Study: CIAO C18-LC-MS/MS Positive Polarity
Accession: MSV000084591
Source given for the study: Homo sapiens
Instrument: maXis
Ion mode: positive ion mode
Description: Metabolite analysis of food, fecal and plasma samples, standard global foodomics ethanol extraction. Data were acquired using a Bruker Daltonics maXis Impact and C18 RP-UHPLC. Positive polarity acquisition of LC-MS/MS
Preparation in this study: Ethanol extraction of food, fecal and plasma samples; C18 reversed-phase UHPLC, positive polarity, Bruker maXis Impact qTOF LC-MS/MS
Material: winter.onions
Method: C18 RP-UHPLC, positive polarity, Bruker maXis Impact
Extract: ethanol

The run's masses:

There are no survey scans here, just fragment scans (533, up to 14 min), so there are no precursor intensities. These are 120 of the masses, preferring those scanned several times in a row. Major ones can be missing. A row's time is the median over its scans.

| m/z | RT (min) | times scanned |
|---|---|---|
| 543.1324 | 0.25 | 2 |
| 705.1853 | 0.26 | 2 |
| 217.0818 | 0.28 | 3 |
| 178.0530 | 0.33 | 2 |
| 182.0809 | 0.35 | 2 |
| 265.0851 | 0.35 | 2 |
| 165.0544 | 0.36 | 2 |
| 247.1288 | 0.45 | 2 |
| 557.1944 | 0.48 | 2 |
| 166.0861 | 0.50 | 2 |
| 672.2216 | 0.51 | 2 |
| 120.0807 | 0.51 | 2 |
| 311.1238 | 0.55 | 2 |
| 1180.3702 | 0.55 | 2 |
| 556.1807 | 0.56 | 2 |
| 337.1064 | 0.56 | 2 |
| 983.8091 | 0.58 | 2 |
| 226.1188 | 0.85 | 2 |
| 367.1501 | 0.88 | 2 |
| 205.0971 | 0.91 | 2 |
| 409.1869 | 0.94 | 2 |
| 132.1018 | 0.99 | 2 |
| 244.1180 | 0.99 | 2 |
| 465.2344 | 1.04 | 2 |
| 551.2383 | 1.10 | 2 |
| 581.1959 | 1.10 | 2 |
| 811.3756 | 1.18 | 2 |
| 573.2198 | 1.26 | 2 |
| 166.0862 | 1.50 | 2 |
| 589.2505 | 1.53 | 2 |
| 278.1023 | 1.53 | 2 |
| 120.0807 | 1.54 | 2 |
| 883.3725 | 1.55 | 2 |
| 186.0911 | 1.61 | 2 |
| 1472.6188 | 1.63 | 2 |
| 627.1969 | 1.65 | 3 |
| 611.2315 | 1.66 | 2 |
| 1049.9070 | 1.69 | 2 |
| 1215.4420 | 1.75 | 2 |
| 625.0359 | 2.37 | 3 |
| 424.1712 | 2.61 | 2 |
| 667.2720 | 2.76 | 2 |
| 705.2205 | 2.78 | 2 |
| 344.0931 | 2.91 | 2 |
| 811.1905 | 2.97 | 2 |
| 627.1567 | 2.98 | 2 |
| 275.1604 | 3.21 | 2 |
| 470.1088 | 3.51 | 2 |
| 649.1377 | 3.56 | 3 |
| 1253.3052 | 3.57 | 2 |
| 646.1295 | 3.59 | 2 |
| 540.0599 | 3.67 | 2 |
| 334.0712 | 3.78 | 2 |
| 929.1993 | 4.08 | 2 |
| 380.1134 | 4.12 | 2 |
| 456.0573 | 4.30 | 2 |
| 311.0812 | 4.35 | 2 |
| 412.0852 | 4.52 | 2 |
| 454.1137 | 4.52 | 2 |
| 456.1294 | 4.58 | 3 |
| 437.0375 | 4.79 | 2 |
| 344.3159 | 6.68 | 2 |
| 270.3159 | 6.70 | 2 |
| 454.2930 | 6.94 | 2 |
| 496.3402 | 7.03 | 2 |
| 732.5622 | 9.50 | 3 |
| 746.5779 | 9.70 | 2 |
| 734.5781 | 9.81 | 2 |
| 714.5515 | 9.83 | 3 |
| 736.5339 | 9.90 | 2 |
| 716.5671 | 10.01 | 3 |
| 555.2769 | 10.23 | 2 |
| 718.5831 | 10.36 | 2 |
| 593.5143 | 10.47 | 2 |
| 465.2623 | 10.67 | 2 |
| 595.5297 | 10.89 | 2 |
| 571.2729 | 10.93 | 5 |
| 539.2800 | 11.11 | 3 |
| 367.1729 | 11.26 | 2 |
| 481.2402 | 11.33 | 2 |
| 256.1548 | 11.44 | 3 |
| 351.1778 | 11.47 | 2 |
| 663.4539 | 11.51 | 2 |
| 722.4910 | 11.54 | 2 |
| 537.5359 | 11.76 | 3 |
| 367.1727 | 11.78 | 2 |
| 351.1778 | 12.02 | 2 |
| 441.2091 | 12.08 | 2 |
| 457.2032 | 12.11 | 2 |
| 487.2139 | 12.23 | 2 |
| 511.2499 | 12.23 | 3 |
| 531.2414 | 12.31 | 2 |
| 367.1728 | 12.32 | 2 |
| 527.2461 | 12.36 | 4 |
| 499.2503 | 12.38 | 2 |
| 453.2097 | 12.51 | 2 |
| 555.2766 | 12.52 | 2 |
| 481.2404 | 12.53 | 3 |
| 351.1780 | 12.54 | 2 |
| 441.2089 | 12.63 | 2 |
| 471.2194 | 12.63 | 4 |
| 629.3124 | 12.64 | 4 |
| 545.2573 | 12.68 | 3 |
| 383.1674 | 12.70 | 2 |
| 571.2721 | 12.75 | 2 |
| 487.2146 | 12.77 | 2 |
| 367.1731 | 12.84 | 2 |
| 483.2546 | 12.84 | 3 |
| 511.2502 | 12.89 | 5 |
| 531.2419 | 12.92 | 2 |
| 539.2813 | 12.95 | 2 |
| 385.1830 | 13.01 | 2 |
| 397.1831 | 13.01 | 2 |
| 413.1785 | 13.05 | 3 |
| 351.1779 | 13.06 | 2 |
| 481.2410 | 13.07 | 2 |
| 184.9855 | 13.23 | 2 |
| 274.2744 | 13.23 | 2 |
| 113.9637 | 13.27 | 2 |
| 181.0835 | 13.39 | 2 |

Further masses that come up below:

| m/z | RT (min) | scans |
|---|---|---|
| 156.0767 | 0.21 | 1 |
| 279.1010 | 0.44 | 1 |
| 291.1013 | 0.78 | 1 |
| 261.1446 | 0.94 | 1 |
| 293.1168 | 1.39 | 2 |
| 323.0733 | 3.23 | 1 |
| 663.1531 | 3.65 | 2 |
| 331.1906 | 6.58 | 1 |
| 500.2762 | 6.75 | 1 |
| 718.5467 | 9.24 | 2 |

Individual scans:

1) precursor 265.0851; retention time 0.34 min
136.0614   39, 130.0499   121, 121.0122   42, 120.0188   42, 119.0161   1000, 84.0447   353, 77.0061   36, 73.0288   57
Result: Likely Glutamyl-S-methylcysteine, CSCC(NC(=O)CCC(N)C(=O)O)C(=O)O (C9H16N2O5S, [M+H]+). Estimated probability 0.71.
Assigned peaks: 73.0288 = C3H5O2+ (C6H12N2O3S lost) | 84.0447 = C4H6NO+ (C5H11NO4S lost) | 119.0161 = C4H7O2S+ (C5H10N2O3 lost) | 121.0122 = C3H5O5+ (C6H12N2S lost) | 130.0499 = C5H8NO3+ (C4H9NO2S lost)
Ranked candidates for C9H16N2O5S [M+H]+: Glutamyl-S-methylcysteine, CSCC(NC(=O)CCC(N)C(=O)O)C(=O)O 0.71 | other 0.29

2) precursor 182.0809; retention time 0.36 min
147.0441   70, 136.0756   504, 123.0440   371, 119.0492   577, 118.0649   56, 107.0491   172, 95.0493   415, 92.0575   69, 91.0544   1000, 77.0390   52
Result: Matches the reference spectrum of Tyrosine. Formula C9H11NO3, ion [M+H]+, structure c1(O)ccc(CC(N)C(=O)O)cc1.
Assigned peaks: 77.0390 = C6H5+ phenyl | 91.0544 = C7H7+ benzyl/tropylium | 95.0493 = C6H7O+ (C3H5NO2 lost) | 107.0491 = C7H7O+ hydroxybenzyl | 118.0649 = C8H8N+ (CH2O2 + H2O lost) | 119.0492 = C8H7O+ (CH5NO2 lost) | 136.0756 = C8H10NO+ tyrosine immonium | 147.0441 = C9H7O2+ (H2O + NH3 lost)

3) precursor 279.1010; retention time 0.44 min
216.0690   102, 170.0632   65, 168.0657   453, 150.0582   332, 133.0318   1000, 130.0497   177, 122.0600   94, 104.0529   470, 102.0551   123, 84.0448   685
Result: Tentative: gamma-Glutamylmethionine (C10H18N2O5S, [M+H]+), CSCCC(N=C(O)CCC(N)C(=O)O)C(=O)O, or a close isomer.
Assigned peaks: 84.0448 = C4H6NO+ (C6H13NO4S lost) | 102.0551 = C4H8NO2+ (C6H11NO3S lost) | 104.0529 = C4H10NS+ (C6H9NO5 lost) | 122.0600 = C7H8NO+ | 130.0497 = C5H8NO3+ (C5H11NO2S lost) | 133.0318 = C5H9O2S+ (C5H10N2O3 lost) | 150.0582 = C5H12NO2S+ (C5H7NO3 lost) | 168.0657 = C8H10NO3+ | 170.0632 = C8H12NOS+ (C2H7NO4 lost) | 216.0690 = C9H14NO3S+ (CH5NO2 lost)

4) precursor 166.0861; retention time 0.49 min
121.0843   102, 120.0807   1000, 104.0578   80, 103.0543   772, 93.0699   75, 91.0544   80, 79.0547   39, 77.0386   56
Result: Phenylalanine, C9H11NO2, [M+H]+, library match (level 2). SMILES NC(Cc1ccccc1)C(=O)O.
Assigned peaks: 79.0547 = C6H7+ (C3H5NO2 lost) | 91.0544 = C7H7+ benzyl/tropylium | 93.0699 = C7H9+ (C2H3NO2 lost) | 103.0543 = C8H7+ (CH5NO2 lost) | 120.0807 = C8H10N+ phenylalanine immonium

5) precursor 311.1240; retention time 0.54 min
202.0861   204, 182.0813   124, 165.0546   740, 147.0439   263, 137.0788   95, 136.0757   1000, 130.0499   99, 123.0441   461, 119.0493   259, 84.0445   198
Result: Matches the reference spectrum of Glutamyltyrosine. Formula C14H18N2O6, ion [M+H]+, structure O=C(O)C(N)CCC(=O)NC(Cc1ccc(O)cc1)C(=O)O.
Assigned peaks: 84.0445 = C4H6NO+ | 119.0493 = C8H7O+ (C6H12N2O5 lost) | 130.0499 = C5H8NO3+ (C9H11NO3 lost) | 136.0757 = C8H10NO+ tyrosine immonium | 147.0439 = C9H7O2+ (C5H12N2O4 lost) | 165.0546 = C9H9O3+ (C5H10N2O3 lost) | 182.0813 = C9H12NO3+ (C5H7NO3 lost) | 202.0861 = C12H12NO2+ (C2H7NO4 lost)

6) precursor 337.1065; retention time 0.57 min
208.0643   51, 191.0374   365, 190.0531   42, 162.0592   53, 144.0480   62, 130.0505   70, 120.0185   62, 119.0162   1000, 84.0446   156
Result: Likely Glutamyl-S-(C4H7O2)-Cysteine, CC(CSCC(NC(=O)CCC(N)C(=O)O)C(=O)O)C(=O)O or a close isomer (C12H20N2O7S, [M+H]+). Estimated probability 0.89.
Assigned peaks: 84.0446 = C4H6NO+ | 119.0162 = C4H7O2S+ | 130.0505 = C5H8NO3+ | 144.0480 = C6H10NOS+ (C6H11NO6 lost) | 162.0592 = C6H12NO2S+ (C6H9NO5 lost) | 190.0531 = C7H12NO3S+ (C5H9NO4 lost) | 191.0374 = C7H11O4S+ (C5H10N2O3 lost) | 208.0643 = C7H14NO4S+ (C5H7NO3 lost)
Ranked candidates for C12H20N2O7S [M+H]+: Glutamyl-S-(C4H7O2)-Cysteine, CC(CSCC(NC(=O)CCC(N)C(=O)O)C(=O)O)C(=O)O 0.28 | other 0.72

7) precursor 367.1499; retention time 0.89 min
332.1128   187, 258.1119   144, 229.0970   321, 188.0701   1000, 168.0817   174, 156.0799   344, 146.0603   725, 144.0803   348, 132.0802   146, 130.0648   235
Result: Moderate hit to 1-beta-D-Glucopyranosyl-L-tryptophan, C1(CO)OC(n2cc(CC(N)C(=O)O)c3ccccc32)C(O)C(O)C1O; C17H22N2O7 as [M+H]+. The formula is firmer than the structure.
Assigned peaks: 130.0648 = C9H8N+ | 132.0802 = C9H10N+ | 144.0803 = C10H10N+ | 146.0603 = C9H8NO+ | 156.0799 = C11H10N+ | 168.0817 = C12H10N+ (C5H13NO7 lost) | 188.0701 = C11H10NO2+ (C6H13NO5 lost) | 229.0970 = C13H13N2O2+ (C4H10O5 lost) | 258.1119 = C15H16NO3+ (C2H7NO4 lost) | 332.1128 = C17H18NO6+ (H2O + NH3 lost)

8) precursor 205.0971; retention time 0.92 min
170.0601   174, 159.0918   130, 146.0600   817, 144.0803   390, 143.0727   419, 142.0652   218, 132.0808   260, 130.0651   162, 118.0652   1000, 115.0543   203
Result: Tryptophan, C11H12N2O2, [M+H]+, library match (level 2). SMILES NC(Cc1c[nH]c2ccccc12)C(=O)O.
Assigned peaks: 115.0543 = C9H7+ (C2H6N2O2 lost) | 118.0652 = C8H8N+ (C3H5NO2 lost) | 130.0651 = C9H8N+ indolylmethyl (quinolinium) | 132.0808 = C9H10N+ (C2H3NO2 lost) | 142.0652 = C10H8N+ (CH5NO2 lost) | 143.0727 = C10H9N+• | 144.0803 = C10H10N+ (CH3NO2 lost) | 146.0600 = C9H8NO+ (C2H5NO lost) | 159.0918 = C10H11N2+ tryptophan immonium | 170.0601 = C11H8NO+ (H2O + NH3 lost)

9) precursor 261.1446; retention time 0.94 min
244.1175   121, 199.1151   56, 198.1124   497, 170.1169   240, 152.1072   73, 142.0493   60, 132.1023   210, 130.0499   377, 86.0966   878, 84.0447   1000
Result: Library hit: gamma-Glutamylleucine; C11H20N2O5; [M+H]+; C(=O)(O)C(N)CCC(=O)NC(CC(C)C)C(=O)O. Stereochemistry is not determined.
Assigned peaks: 84.0447 = C4H6NO+ (C7H15NO4 lost) | 86.0966 = C5H12N+ (C6H9NO5 lost) | 130.0499 = C5H8NO3+ (C6H13NO2 lost) | 132.1023 = C6H14NO2+ (C5H7NO3 lost) | 142.0493 = C6H8NO3+ (C5H13NO2 lost) | 152.1072 = C9H14NO+ (C2H7NO4 lost) | 170.1169 = C9H16NO2+ (C2H5NO3 lost) | 198.1124 = C10H16NO3+ (CH5NO2 lost)

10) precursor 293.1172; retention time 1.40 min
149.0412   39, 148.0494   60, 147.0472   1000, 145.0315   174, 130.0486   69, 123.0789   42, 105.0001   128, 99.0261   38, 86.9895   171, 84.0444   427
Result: Likely CCCSCC(NC(=O)CCC(N)C(=O)O)C(=O)O (C11H20N2O5S, [M+H]+). Estimated probability 0.73.
Assigned peaks: 84.0444 = C4H6NO+ | 86.9895 = C3H3OS+ | 105.0001 = C3H5O2S+ (C8H16N2O3 lost) | 145.0315 = C6H9O2S+ (C5H12N2O3 lost) | 147.0472 = C6H11O2S+ (C5H10N2O3 lost)
Ranked candidates for C11H20N2O5S [M+H]+: CCCSCC(NC(=O)CCC(N)C(=O)O)C(=O)O 0.73 | other 0.27

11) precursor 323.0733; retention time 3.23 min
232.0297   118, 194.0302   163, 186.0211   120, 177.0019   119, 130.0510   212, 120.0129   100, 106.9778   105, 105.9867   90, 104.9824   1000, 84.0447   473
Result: Likely gamma-glutamyl-S-allylmercaptocysteine, C=CCSSCC(NC(=O)CCC(N)C(=O)O)C(=O)O (C11H18N2O5S2, [M+H]+). Estimated probability 0.75.
Assigned peaks: 84.0447 = C4H6NO+ | 186.0211 = C7H8NO3S+ (C4H11NO2S lost) | 194.0302 = C6H12NO2S2+ (C5H7NO3 lost)
Ranked candidates for C11H18N2O5S2 [M+H]+: gamma-glutamyl-S-allylmercaptocysteine, C=CCSSCC(NC(=O)CCC(N)C(=O)O)C(=O)O 0.75 | other 0.25

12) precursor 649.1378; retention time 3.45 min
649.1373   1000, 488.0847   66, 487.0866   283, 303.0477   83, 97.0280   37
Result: Likely Quercetin-3,4'-O-di-beta-glucoside, O=c1c(OC2OC(CO)C(O)C(O)C2O)c(-c2ccc(OC3OC(CO)C(O)C(O)C3O)c(O)c2)oc2cc(O)cc(O)c12 or a close isomer (C27H30O17, [M+Na]+). Estimated probability 0.78.
Assigned peaks: 97.0280 = C5H5O2+ | 303.0477 = C13H12NaO7+ | 487.0866 = C23H19O12+ | 649.1373 = C27H30NaO17+ precursor

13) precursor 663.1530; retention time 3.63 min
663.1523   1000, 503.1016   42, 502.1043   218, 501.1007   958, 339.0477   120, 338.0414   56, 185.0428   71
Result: Isorhamnetin-3,7-di-O-glucoside, COc1cc(-c2oc3cc(OC4OC(CO)C(O)C(O)C4O)cc(O)c3c(=O)c2OC2OC(CO)C(O)C(O)C2O)ccc1O or a close isomer (C28H32O17, [M+Na]+). Estimated probability 0.95.
Assigned peaks: 185.0428 = C6H10NaO5+ | 339.0477 = C16H12NaO7+ | 501.1007 = C22H22NaO12+ (C6H10O5 lost) | 663.1523 = C28H32NaO17+ precursor
Ranked candidates for C28H32O17 [M+Na]+: Isorhamnetin-3,7-di-O-glucoside, COc1cc(-c2oc3cc(OC4OC(CO)C(O)C(O)C4O)cc(O)c3c(=O)c2OC2OC(CO)C(O)C(O)C2O)ccc1O 0.11 | COc1ccc(-c2cc(=O)c3c(O)c(OC4OC(CO)C(O)C(O)C4O)c(O)c(OC4OC(CO)C(O)C(O)C4O)c3o2)cc1 0.05 | COc1cc(-c2oc3cc(O)cc(O)c3c(=O)c2OC2OC(CO)C(O)C(O)C2O)ccc1OC1OC(CO)C(O)C(O)C1O 0.04 | other 0.80

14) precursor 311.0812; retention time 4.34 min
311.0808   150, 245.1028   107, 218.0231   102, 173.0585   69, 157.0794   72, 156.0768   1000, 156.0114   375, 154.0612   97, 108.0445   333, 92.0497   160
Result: Likely Sulfadimethoxine, COc1cc(NS(=O)(=O)c2ccc(N)cc2)nc(OC)n1 (C12H14N4O4S, [M+H]+). Estimated probability 0.79.
Assigned peaks: 92.0497 = C6H6N+ | 108.0445 = C6H6NO+ | 154.0612 = C6H8N3O2+ (C6H7NO2S lost) | 156.0114 = C6H6NO2S+ (C6H9N3O2 lost) | 156.0768 = C6H10N3O2+ (C6H5NO2S lost) | 218.0231 = C6H8N3O4S+ (C6H7N lost) | 245.1028 = C12H13N4O2+ (H2O2S lost) | 311.0808 = C12H15N4O4S+ precursor
Ranked candidates for C12H14N4O4S [M+H]+: Sulfadimethoxine, COc1cc(NS(=O)(=O)c2ccc(N)cc2)nc(OC)n1 0.79 | sulphamoprine, COc1cc(OC)nc(NS(=O)(=O)c2ccc(N)cc2)n1 0.09 | Sulfadoxine, COc1ncnc(NS(=O)(=O)c2ccc(N)cc2)c1OC 0.05 | other 0.07

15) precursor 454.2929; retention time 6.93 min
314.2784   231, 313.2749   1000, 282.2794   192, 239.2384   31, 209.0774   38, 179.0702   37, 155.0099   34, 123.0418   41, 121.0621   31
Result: lysophosphatidylethanolamine; LPE 16:0; C21H44NO7P; [M+H]+. The spectrum gives chain length, not branching or attachment site.
Assigned peaks: 282.2794 = C18H36NO+ (C3H9O6P lost)

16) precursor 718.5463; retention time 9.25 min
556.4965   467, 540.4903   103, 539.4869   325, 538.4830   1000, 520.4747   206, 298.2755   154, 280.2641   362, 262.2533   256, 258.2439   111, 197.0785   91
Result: A weak lead: HexCer 33:1;O4, C39H75NO10, [M+H]+. Estimated probability 0.60.
Assigned peaks: 262.2533 = C18H32N+ | 280.2641 = C18H34NO+ | 538.4830 = C33H64NO4+ (C6H12O6 lost)

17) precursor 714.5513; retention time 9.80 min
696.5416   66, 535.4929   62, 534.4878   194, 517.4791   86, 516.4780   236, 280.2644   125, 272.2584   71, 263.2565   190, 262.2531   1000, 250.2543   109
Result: A weak lead: HexCer 34:2;O3, C40H75NO9, [M+H]+. Estimated probability 0.53.
Assigned peaks: 262.2531 = C18H32N+ | 272.2584 = C16H34NO2+ | 280.2644 = C18H34NO+ | 516.4780 = C34H62NO2+ (C6H14O7 lost) | 534.4878 = C34H64NO3+ (C6H12O6 lost) | 696.5416 = C40H74NO8+ (H2O lost)

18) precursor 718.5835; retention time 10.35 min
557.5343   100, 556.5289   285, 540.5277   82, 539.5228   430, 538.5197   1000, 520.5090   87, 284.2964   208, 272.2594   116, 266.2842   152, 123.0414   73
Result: Probably HexCer 34:0;O3, C40H79NO9, as [M+H]+. Estimated probability 0.78.
Assigned peaks: 266.2842 = C18H36N+ | 272.2594 = C16H34NO2+ | 520.5090 = C34H66NO2+ (C6H14O7 lost) | 538.5197 = C34H68NO3+ (C6H12O6 lost) | 556.5289 = C34H70NO4+ (C6H10O5 lost)

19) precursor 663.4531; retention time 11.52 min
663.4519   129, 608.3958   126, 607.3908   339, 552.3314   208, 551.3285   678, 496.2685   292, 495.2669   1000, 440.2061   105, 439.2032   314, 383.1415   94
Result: [M+H]+ of Tris(2,4-di-tert-butylphenyl)phosphate (C42H63O4P); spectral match. C(C)(C)(C)c1ccc(OP(=O)(Oc2ccc(C(C)(C)C)cc2C(C)(C)C)Oc2ccc(C(C)(C)C)cc2C(C)(C)C)c(C(C)(C)C)c1.
Assigned peaks: 383.1415 = C22H24O4P+ | 439.2032 = C26H32O4P+ | 495.2669 = C30H40O4P+ (C12H24 lost) | 551.3285 = C34H48O4P+ (C8H16 lost) | 607.3908 = C38H56O4P+ (C4H8 lost) | 663.4519 = C42H64O4P+ precursor

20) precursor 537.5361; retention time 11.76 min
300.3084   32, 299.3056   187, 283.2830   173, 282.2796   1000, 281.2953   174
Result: [M+H]+ of C34H68N2O2; a weak lead is N-[2-(hexadecanoylamino)ethyl]hexadecanamide, CCCCCCCCCCCCCCCC(=O)NCCNC(=O)CCCCCCCCCCCCCCC or something close to it. Estimated probability 0.68.
Assigned peaks: 281.2953 = C18H37N2+ | 282.2796 = C18H36NO+ | 299.3056 = C18H39N2O+

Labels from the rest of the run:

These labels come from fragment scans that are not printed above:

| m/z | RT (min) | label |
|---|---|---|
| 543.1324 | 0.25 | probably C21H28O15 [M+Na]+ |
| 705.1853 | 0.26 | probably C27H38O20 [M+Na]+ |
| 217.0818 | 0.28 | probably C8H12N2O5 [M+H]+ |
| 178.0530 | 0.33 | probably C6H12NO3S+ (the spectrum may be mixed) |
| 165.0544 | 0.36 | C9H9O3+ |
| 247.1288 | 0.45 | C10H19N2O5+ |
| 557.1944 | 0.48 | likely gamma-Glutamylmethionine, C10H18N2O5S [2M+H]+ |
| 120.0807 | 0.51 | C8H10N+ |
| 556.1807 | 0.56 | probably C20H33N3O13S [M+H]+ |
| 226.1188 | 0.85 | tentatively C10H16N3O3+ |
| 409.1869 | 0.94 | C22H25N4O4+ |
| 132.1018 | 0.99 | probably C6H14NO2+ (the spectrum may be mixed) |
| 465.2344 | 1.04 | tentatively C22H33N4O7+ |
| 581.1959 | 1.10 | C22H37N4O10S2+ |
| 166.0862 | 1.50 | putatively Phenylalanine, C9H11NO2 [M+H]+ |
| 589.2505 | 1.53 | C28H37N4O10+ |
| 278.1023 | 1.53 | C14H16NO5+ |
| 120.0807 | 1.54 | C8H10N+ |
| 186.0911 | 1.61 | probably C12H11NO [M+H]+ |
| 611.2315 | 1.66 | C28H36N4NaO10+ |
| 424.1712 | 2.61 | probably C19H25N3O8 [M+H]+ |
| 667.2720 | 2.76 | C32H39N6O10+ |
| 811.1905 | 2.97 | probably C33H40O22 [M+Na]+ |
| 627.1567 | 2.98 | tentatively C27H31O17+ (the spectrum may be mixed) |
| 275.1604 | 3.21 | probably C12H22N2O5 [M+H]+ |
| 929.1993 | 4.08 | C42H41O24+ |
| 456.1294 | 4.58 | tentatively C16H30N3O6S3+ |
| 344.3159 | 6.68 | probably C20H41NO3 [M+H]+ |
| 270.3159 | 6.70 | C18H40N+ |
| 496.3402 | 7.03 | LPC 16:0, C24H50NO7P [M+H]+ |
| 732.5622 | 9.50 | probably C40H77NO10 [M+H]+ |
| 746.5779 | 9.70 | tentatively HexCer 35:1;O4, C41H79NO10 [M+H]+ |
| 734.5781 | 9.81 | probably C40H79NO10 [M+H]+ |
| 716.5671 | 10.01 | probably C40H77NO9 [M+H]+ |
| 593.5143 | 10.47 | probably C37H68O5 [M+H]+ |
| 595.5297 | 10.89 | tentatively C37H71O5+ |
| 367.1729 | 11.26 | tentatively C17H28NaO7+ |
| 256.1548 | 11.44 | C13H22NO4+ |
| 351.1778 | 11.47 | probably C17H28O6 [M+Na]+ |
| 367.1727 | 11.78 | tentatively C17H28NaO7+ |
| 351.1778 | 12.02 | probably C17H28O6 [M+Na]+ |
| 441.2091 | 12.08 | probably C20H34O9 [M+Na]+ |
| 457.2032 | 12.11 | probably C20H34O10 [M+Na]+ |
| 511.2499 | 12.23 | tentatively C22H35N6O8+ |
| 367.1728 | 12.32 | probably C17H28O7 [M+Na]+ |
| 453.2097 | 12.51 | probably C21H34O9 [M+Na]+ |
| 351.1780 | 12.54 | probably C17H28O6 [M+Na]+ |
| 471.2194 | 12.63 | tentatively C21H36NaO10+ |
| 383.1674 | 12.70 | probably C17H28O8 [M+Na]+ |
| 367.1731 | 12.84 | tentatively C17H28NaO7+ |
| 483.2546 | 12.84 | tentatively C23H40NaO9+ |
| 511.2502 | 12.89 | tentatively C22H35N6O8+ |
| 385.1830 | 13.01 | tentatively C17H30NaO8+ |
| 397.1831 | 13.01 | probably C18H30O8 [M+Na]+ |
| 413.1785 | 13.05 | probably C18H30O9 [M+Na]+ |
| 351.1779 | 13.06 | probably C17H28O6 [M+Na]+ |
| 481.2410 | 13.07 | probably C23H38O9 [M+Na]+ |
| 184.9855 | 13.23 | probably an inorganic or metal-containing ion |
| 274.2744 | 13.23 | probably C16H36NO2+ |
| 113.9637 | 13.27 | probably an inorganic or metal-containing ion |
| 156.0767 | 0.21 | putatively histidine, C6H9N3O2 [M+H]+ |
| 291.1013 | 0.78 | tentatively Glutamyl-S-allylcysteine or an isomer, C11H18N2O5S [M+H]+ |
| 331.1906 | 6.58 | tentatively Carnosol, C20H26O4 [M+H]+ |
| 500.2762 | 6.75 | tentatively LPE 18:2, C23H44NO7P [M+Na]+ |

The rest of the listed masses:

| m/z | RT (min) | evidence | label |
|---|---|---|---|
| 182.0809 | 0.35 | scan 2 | putatively Tyrosine, C9H11NO3 [M+H]+ |
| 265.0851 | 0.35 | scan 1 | likely Glutamyl-S-methylcysteine, C9H16N2O5S [M+H]+ |
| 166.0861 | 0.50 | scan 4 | putatively Phenylalanine, C9H11NO2 [M+H]+ |
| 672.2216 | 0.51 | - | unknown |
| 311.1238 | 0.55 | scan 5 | putatively Glutamyltyrosine, C14H18N2O6 [M+H]+ |
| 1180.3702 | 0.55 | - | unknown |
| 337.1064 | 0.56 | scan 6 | likely Glutamyl-S-(C4H7O2)-Cysteine or an isomer, C12H20N2O7S [M+H]+ |
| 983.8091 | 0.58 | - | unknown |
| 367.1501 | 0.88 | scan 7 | tentatively 1-beta-D-Glucopyranosyl-L-tryptophan or an isomer, C17H22N2O7 [M+H]+ |
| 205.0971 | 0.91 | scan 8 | putatively Tryptophan, C11H12N2O2 [M+H]+ |
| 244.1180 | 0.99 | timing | probably [M+H-NH3]+ of the molecule that gives 261.1446 (putatively gamma-Glutamylleucine or an isomer) |
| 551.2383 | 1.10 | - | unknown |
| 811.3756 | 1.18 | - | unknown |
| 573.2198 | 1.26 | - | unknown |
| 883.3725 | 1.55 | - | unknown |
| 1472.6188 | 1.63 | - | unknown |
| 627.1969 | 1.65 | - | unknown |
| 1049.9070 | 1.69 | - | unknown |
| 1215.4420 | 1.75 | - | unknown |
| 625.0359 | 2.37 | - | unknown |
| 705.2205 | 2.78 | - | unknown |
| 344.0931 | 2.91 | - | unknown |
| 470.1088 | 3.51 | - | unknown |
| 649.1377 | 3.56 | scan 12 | likely Quercetin-3,4'-O-di-beta-glucoside or an isomer, C27H30O17 [M+Na]+ |
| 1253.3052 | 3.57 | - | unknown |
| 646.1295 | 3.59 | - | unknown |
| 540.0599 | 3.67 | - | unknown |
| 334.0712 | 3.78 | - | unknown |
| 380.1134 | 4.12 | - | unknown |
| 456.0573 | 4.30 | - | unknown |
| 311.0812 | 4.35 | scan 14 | likely Sulfadimethoxine, C12H14N4O4S [M+H]+, often an added standard |
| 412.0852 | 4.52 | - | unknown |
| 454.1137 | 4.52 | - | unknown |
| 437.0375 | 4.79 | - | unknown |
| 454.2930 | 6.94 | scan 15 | LPE 16:0, C21H44NO7P [M+H]+ |
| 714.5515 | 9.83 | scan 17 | tentatively HexCer 34:2;O3, C40H75NO9 [M+H]+ |
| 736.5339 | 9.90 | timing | probably [M+Na]+ of the molecule that gives 714.5515 (tentatively HexCer 34:2;O3) |
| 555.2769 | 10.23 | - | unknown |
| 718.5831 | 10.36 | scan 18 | likely HexCer 34:0;O3, C40H79NO9 [M+H]+ |
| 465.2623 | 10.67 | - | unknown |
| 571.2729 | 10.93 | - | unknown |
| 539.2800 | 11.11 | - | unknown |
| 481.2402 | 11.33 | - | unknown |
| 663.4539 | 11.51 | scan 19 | putatively Tris(2,4-di-tert-butylphenyl)phosphate, C42H63O4P [M+H]+, usually a lab contaminant |
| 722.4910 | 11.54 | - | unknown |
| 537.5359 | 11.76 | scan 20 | tentatively N-[2-(hexadecanoylamino)ethyl]hexadecanamide or an isomer, C34H68N2O2 [M+H]+, usually a lab contaminant |
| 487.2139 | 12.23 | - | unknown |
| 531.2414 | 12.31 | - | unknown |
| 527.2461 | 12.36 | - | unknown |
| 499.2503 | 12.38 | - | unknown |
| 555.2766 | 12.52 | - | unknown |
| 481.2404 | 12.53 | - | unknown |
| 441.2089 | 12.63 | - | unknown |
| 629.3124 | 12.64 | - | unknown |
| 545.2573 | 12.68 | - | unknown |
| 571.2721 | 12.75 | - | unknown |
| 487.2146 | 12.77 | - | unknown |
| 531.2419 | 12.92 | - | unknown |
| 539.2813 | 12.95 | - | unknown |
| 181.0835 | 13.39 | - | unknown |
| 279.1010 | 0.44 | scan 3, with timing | probably [M+H]+ of the molecule that gives 557.1944 (likely gamma-Glutamylmethionine) |
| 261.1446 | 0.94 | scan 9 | putatively gamma-Glutamylleucine or an isomer, C11H20N2O5 [M+H]+ |
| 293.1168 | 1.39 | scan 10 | likely CCCSCC(NC(=O)CCC(N)C(=O)O)C(=O)O, C11H20N2O5S [M+H]+ |
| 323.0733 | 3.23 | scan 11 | likely gamma-glutamyl-S-allylmercaptocysteine, C11H18N2O5S2 [M+H]+ |
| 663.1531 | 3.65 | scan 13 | Isorhamnetin-3,7-di-O-glucoside or an isomer, C28H32O17 [M+Na]+ |
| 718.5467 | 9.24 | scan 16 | tentatively HexCer 33:1;O4, C39H75NO10 [M+H]+ |

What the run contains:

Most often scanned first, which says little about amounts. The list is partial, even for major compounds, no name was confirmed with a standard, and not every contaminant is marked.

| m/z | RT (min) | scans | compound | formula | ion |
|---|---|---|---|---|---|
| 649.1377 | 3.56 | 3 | likely Quercetin-3,4'-O-di-beta-glucoside or an isomer | C27H30O17 | [M+Na]+ |
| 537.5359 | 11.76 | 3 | tentatively N-[2-(hexadecanoylamino)ethyl]hexadecanamide or an isomer, usually a lab contaminant | C34H68N2O2 | [M+H]+ |
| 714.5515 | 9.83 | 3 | tentatively HexCer 34:2;O3 | C40H75NO9 | [M+H]+ |
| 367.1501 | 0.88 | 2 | tentatively 1-beta-D-Glucopyranosyl-L-tryptophan or an isomer | C17H22N2O7 | [M+H]+ |
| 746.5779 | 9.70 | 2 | tentatively HexCer 35:1;O4 | C41H79NO10 | [M+H]+ |
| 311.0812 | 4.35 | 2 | likely Sulfadimethoxine, often an added standard | C12H14N4O4S | [M+H]+ |
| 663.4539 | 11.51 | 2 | putatively Tris(2,4-di-tert-butylphenyl)phosphate, usually a lab contaminant | C42H63O4P | [M+H]+ |
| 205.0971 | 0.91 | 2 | putatively Tryptophan | C11H12N2O2 | [M+H]+ |
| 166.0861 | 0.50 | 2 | putatively Phenylalanine | C9H11NO2 | [M+H]+ |
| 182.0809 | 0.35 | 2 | putatively Tyrosine | C9H11NO3 | [M+H]+ |
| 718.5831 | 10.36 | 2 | likely HexCer 34:0;O3 | C40H79NO9 | [M+H]+ |
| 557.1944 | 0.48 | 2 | likely gamma-Glutamylmethionine | C10H18N2O5S | [2M+H]+ |
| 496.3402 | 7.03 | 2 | LPC 16:0 | C24H50NO7P | [M+H]+ |
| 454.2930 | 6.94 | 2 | LPE 16:0 | C21H44NO7P | [M+H]+ |
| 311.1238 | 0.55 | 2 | putatively Glutamyltyrosine | C14H18N2O6 | [M+H]+ |
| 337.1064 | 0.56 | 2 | likely Glutamyl-S-(C4H7O2)-Cysteine or an isomer | C12H20N2O7S | [M+H]+ |
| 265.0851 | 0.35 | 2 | likely Glutamyl-S-methylcysteine | C9H16N2O5S | [M+H]+ |
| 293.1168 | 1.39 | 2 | likely CCCSCC(NC(=O)CCC(N)C(=O)O)C(=O)O | C11H20N2O5S | [M+H]+ |
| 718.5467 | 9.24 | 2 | tentatively HexCer 33:1;O4 | C39H75NO10 | [M+H]+ |
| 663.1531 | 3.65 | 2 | Isorhamnetin-3,7-di-O-glucoside or an isomer | C28H32O17 | [M+Na]+ |
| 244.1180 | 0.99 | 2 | putatively gamma-Glutamylleucine or an isomer | C11H20N2O5 | probably [M+H-NH3]+ |
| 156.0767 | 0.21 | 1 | putatively histidine | C6H9N3O2 | [M+H]+ |
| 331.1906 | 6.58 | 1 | tentatively Carnosol | C20H26O4 | [M+H]+ |
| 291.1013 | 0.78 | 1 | tentatively Glutamyl-S-allylcysteine or an isomer | C11H18N2O5S | [M+H]+ |
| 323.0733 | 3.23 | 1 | likely gamma-glutamyl-S-allylmercaptocysteine | C11H18N2O5S2 | [M+H]+ |
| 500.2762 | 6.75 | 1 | tentatively LPE 18:2 | C23H44NO7P | [M+Na]+ |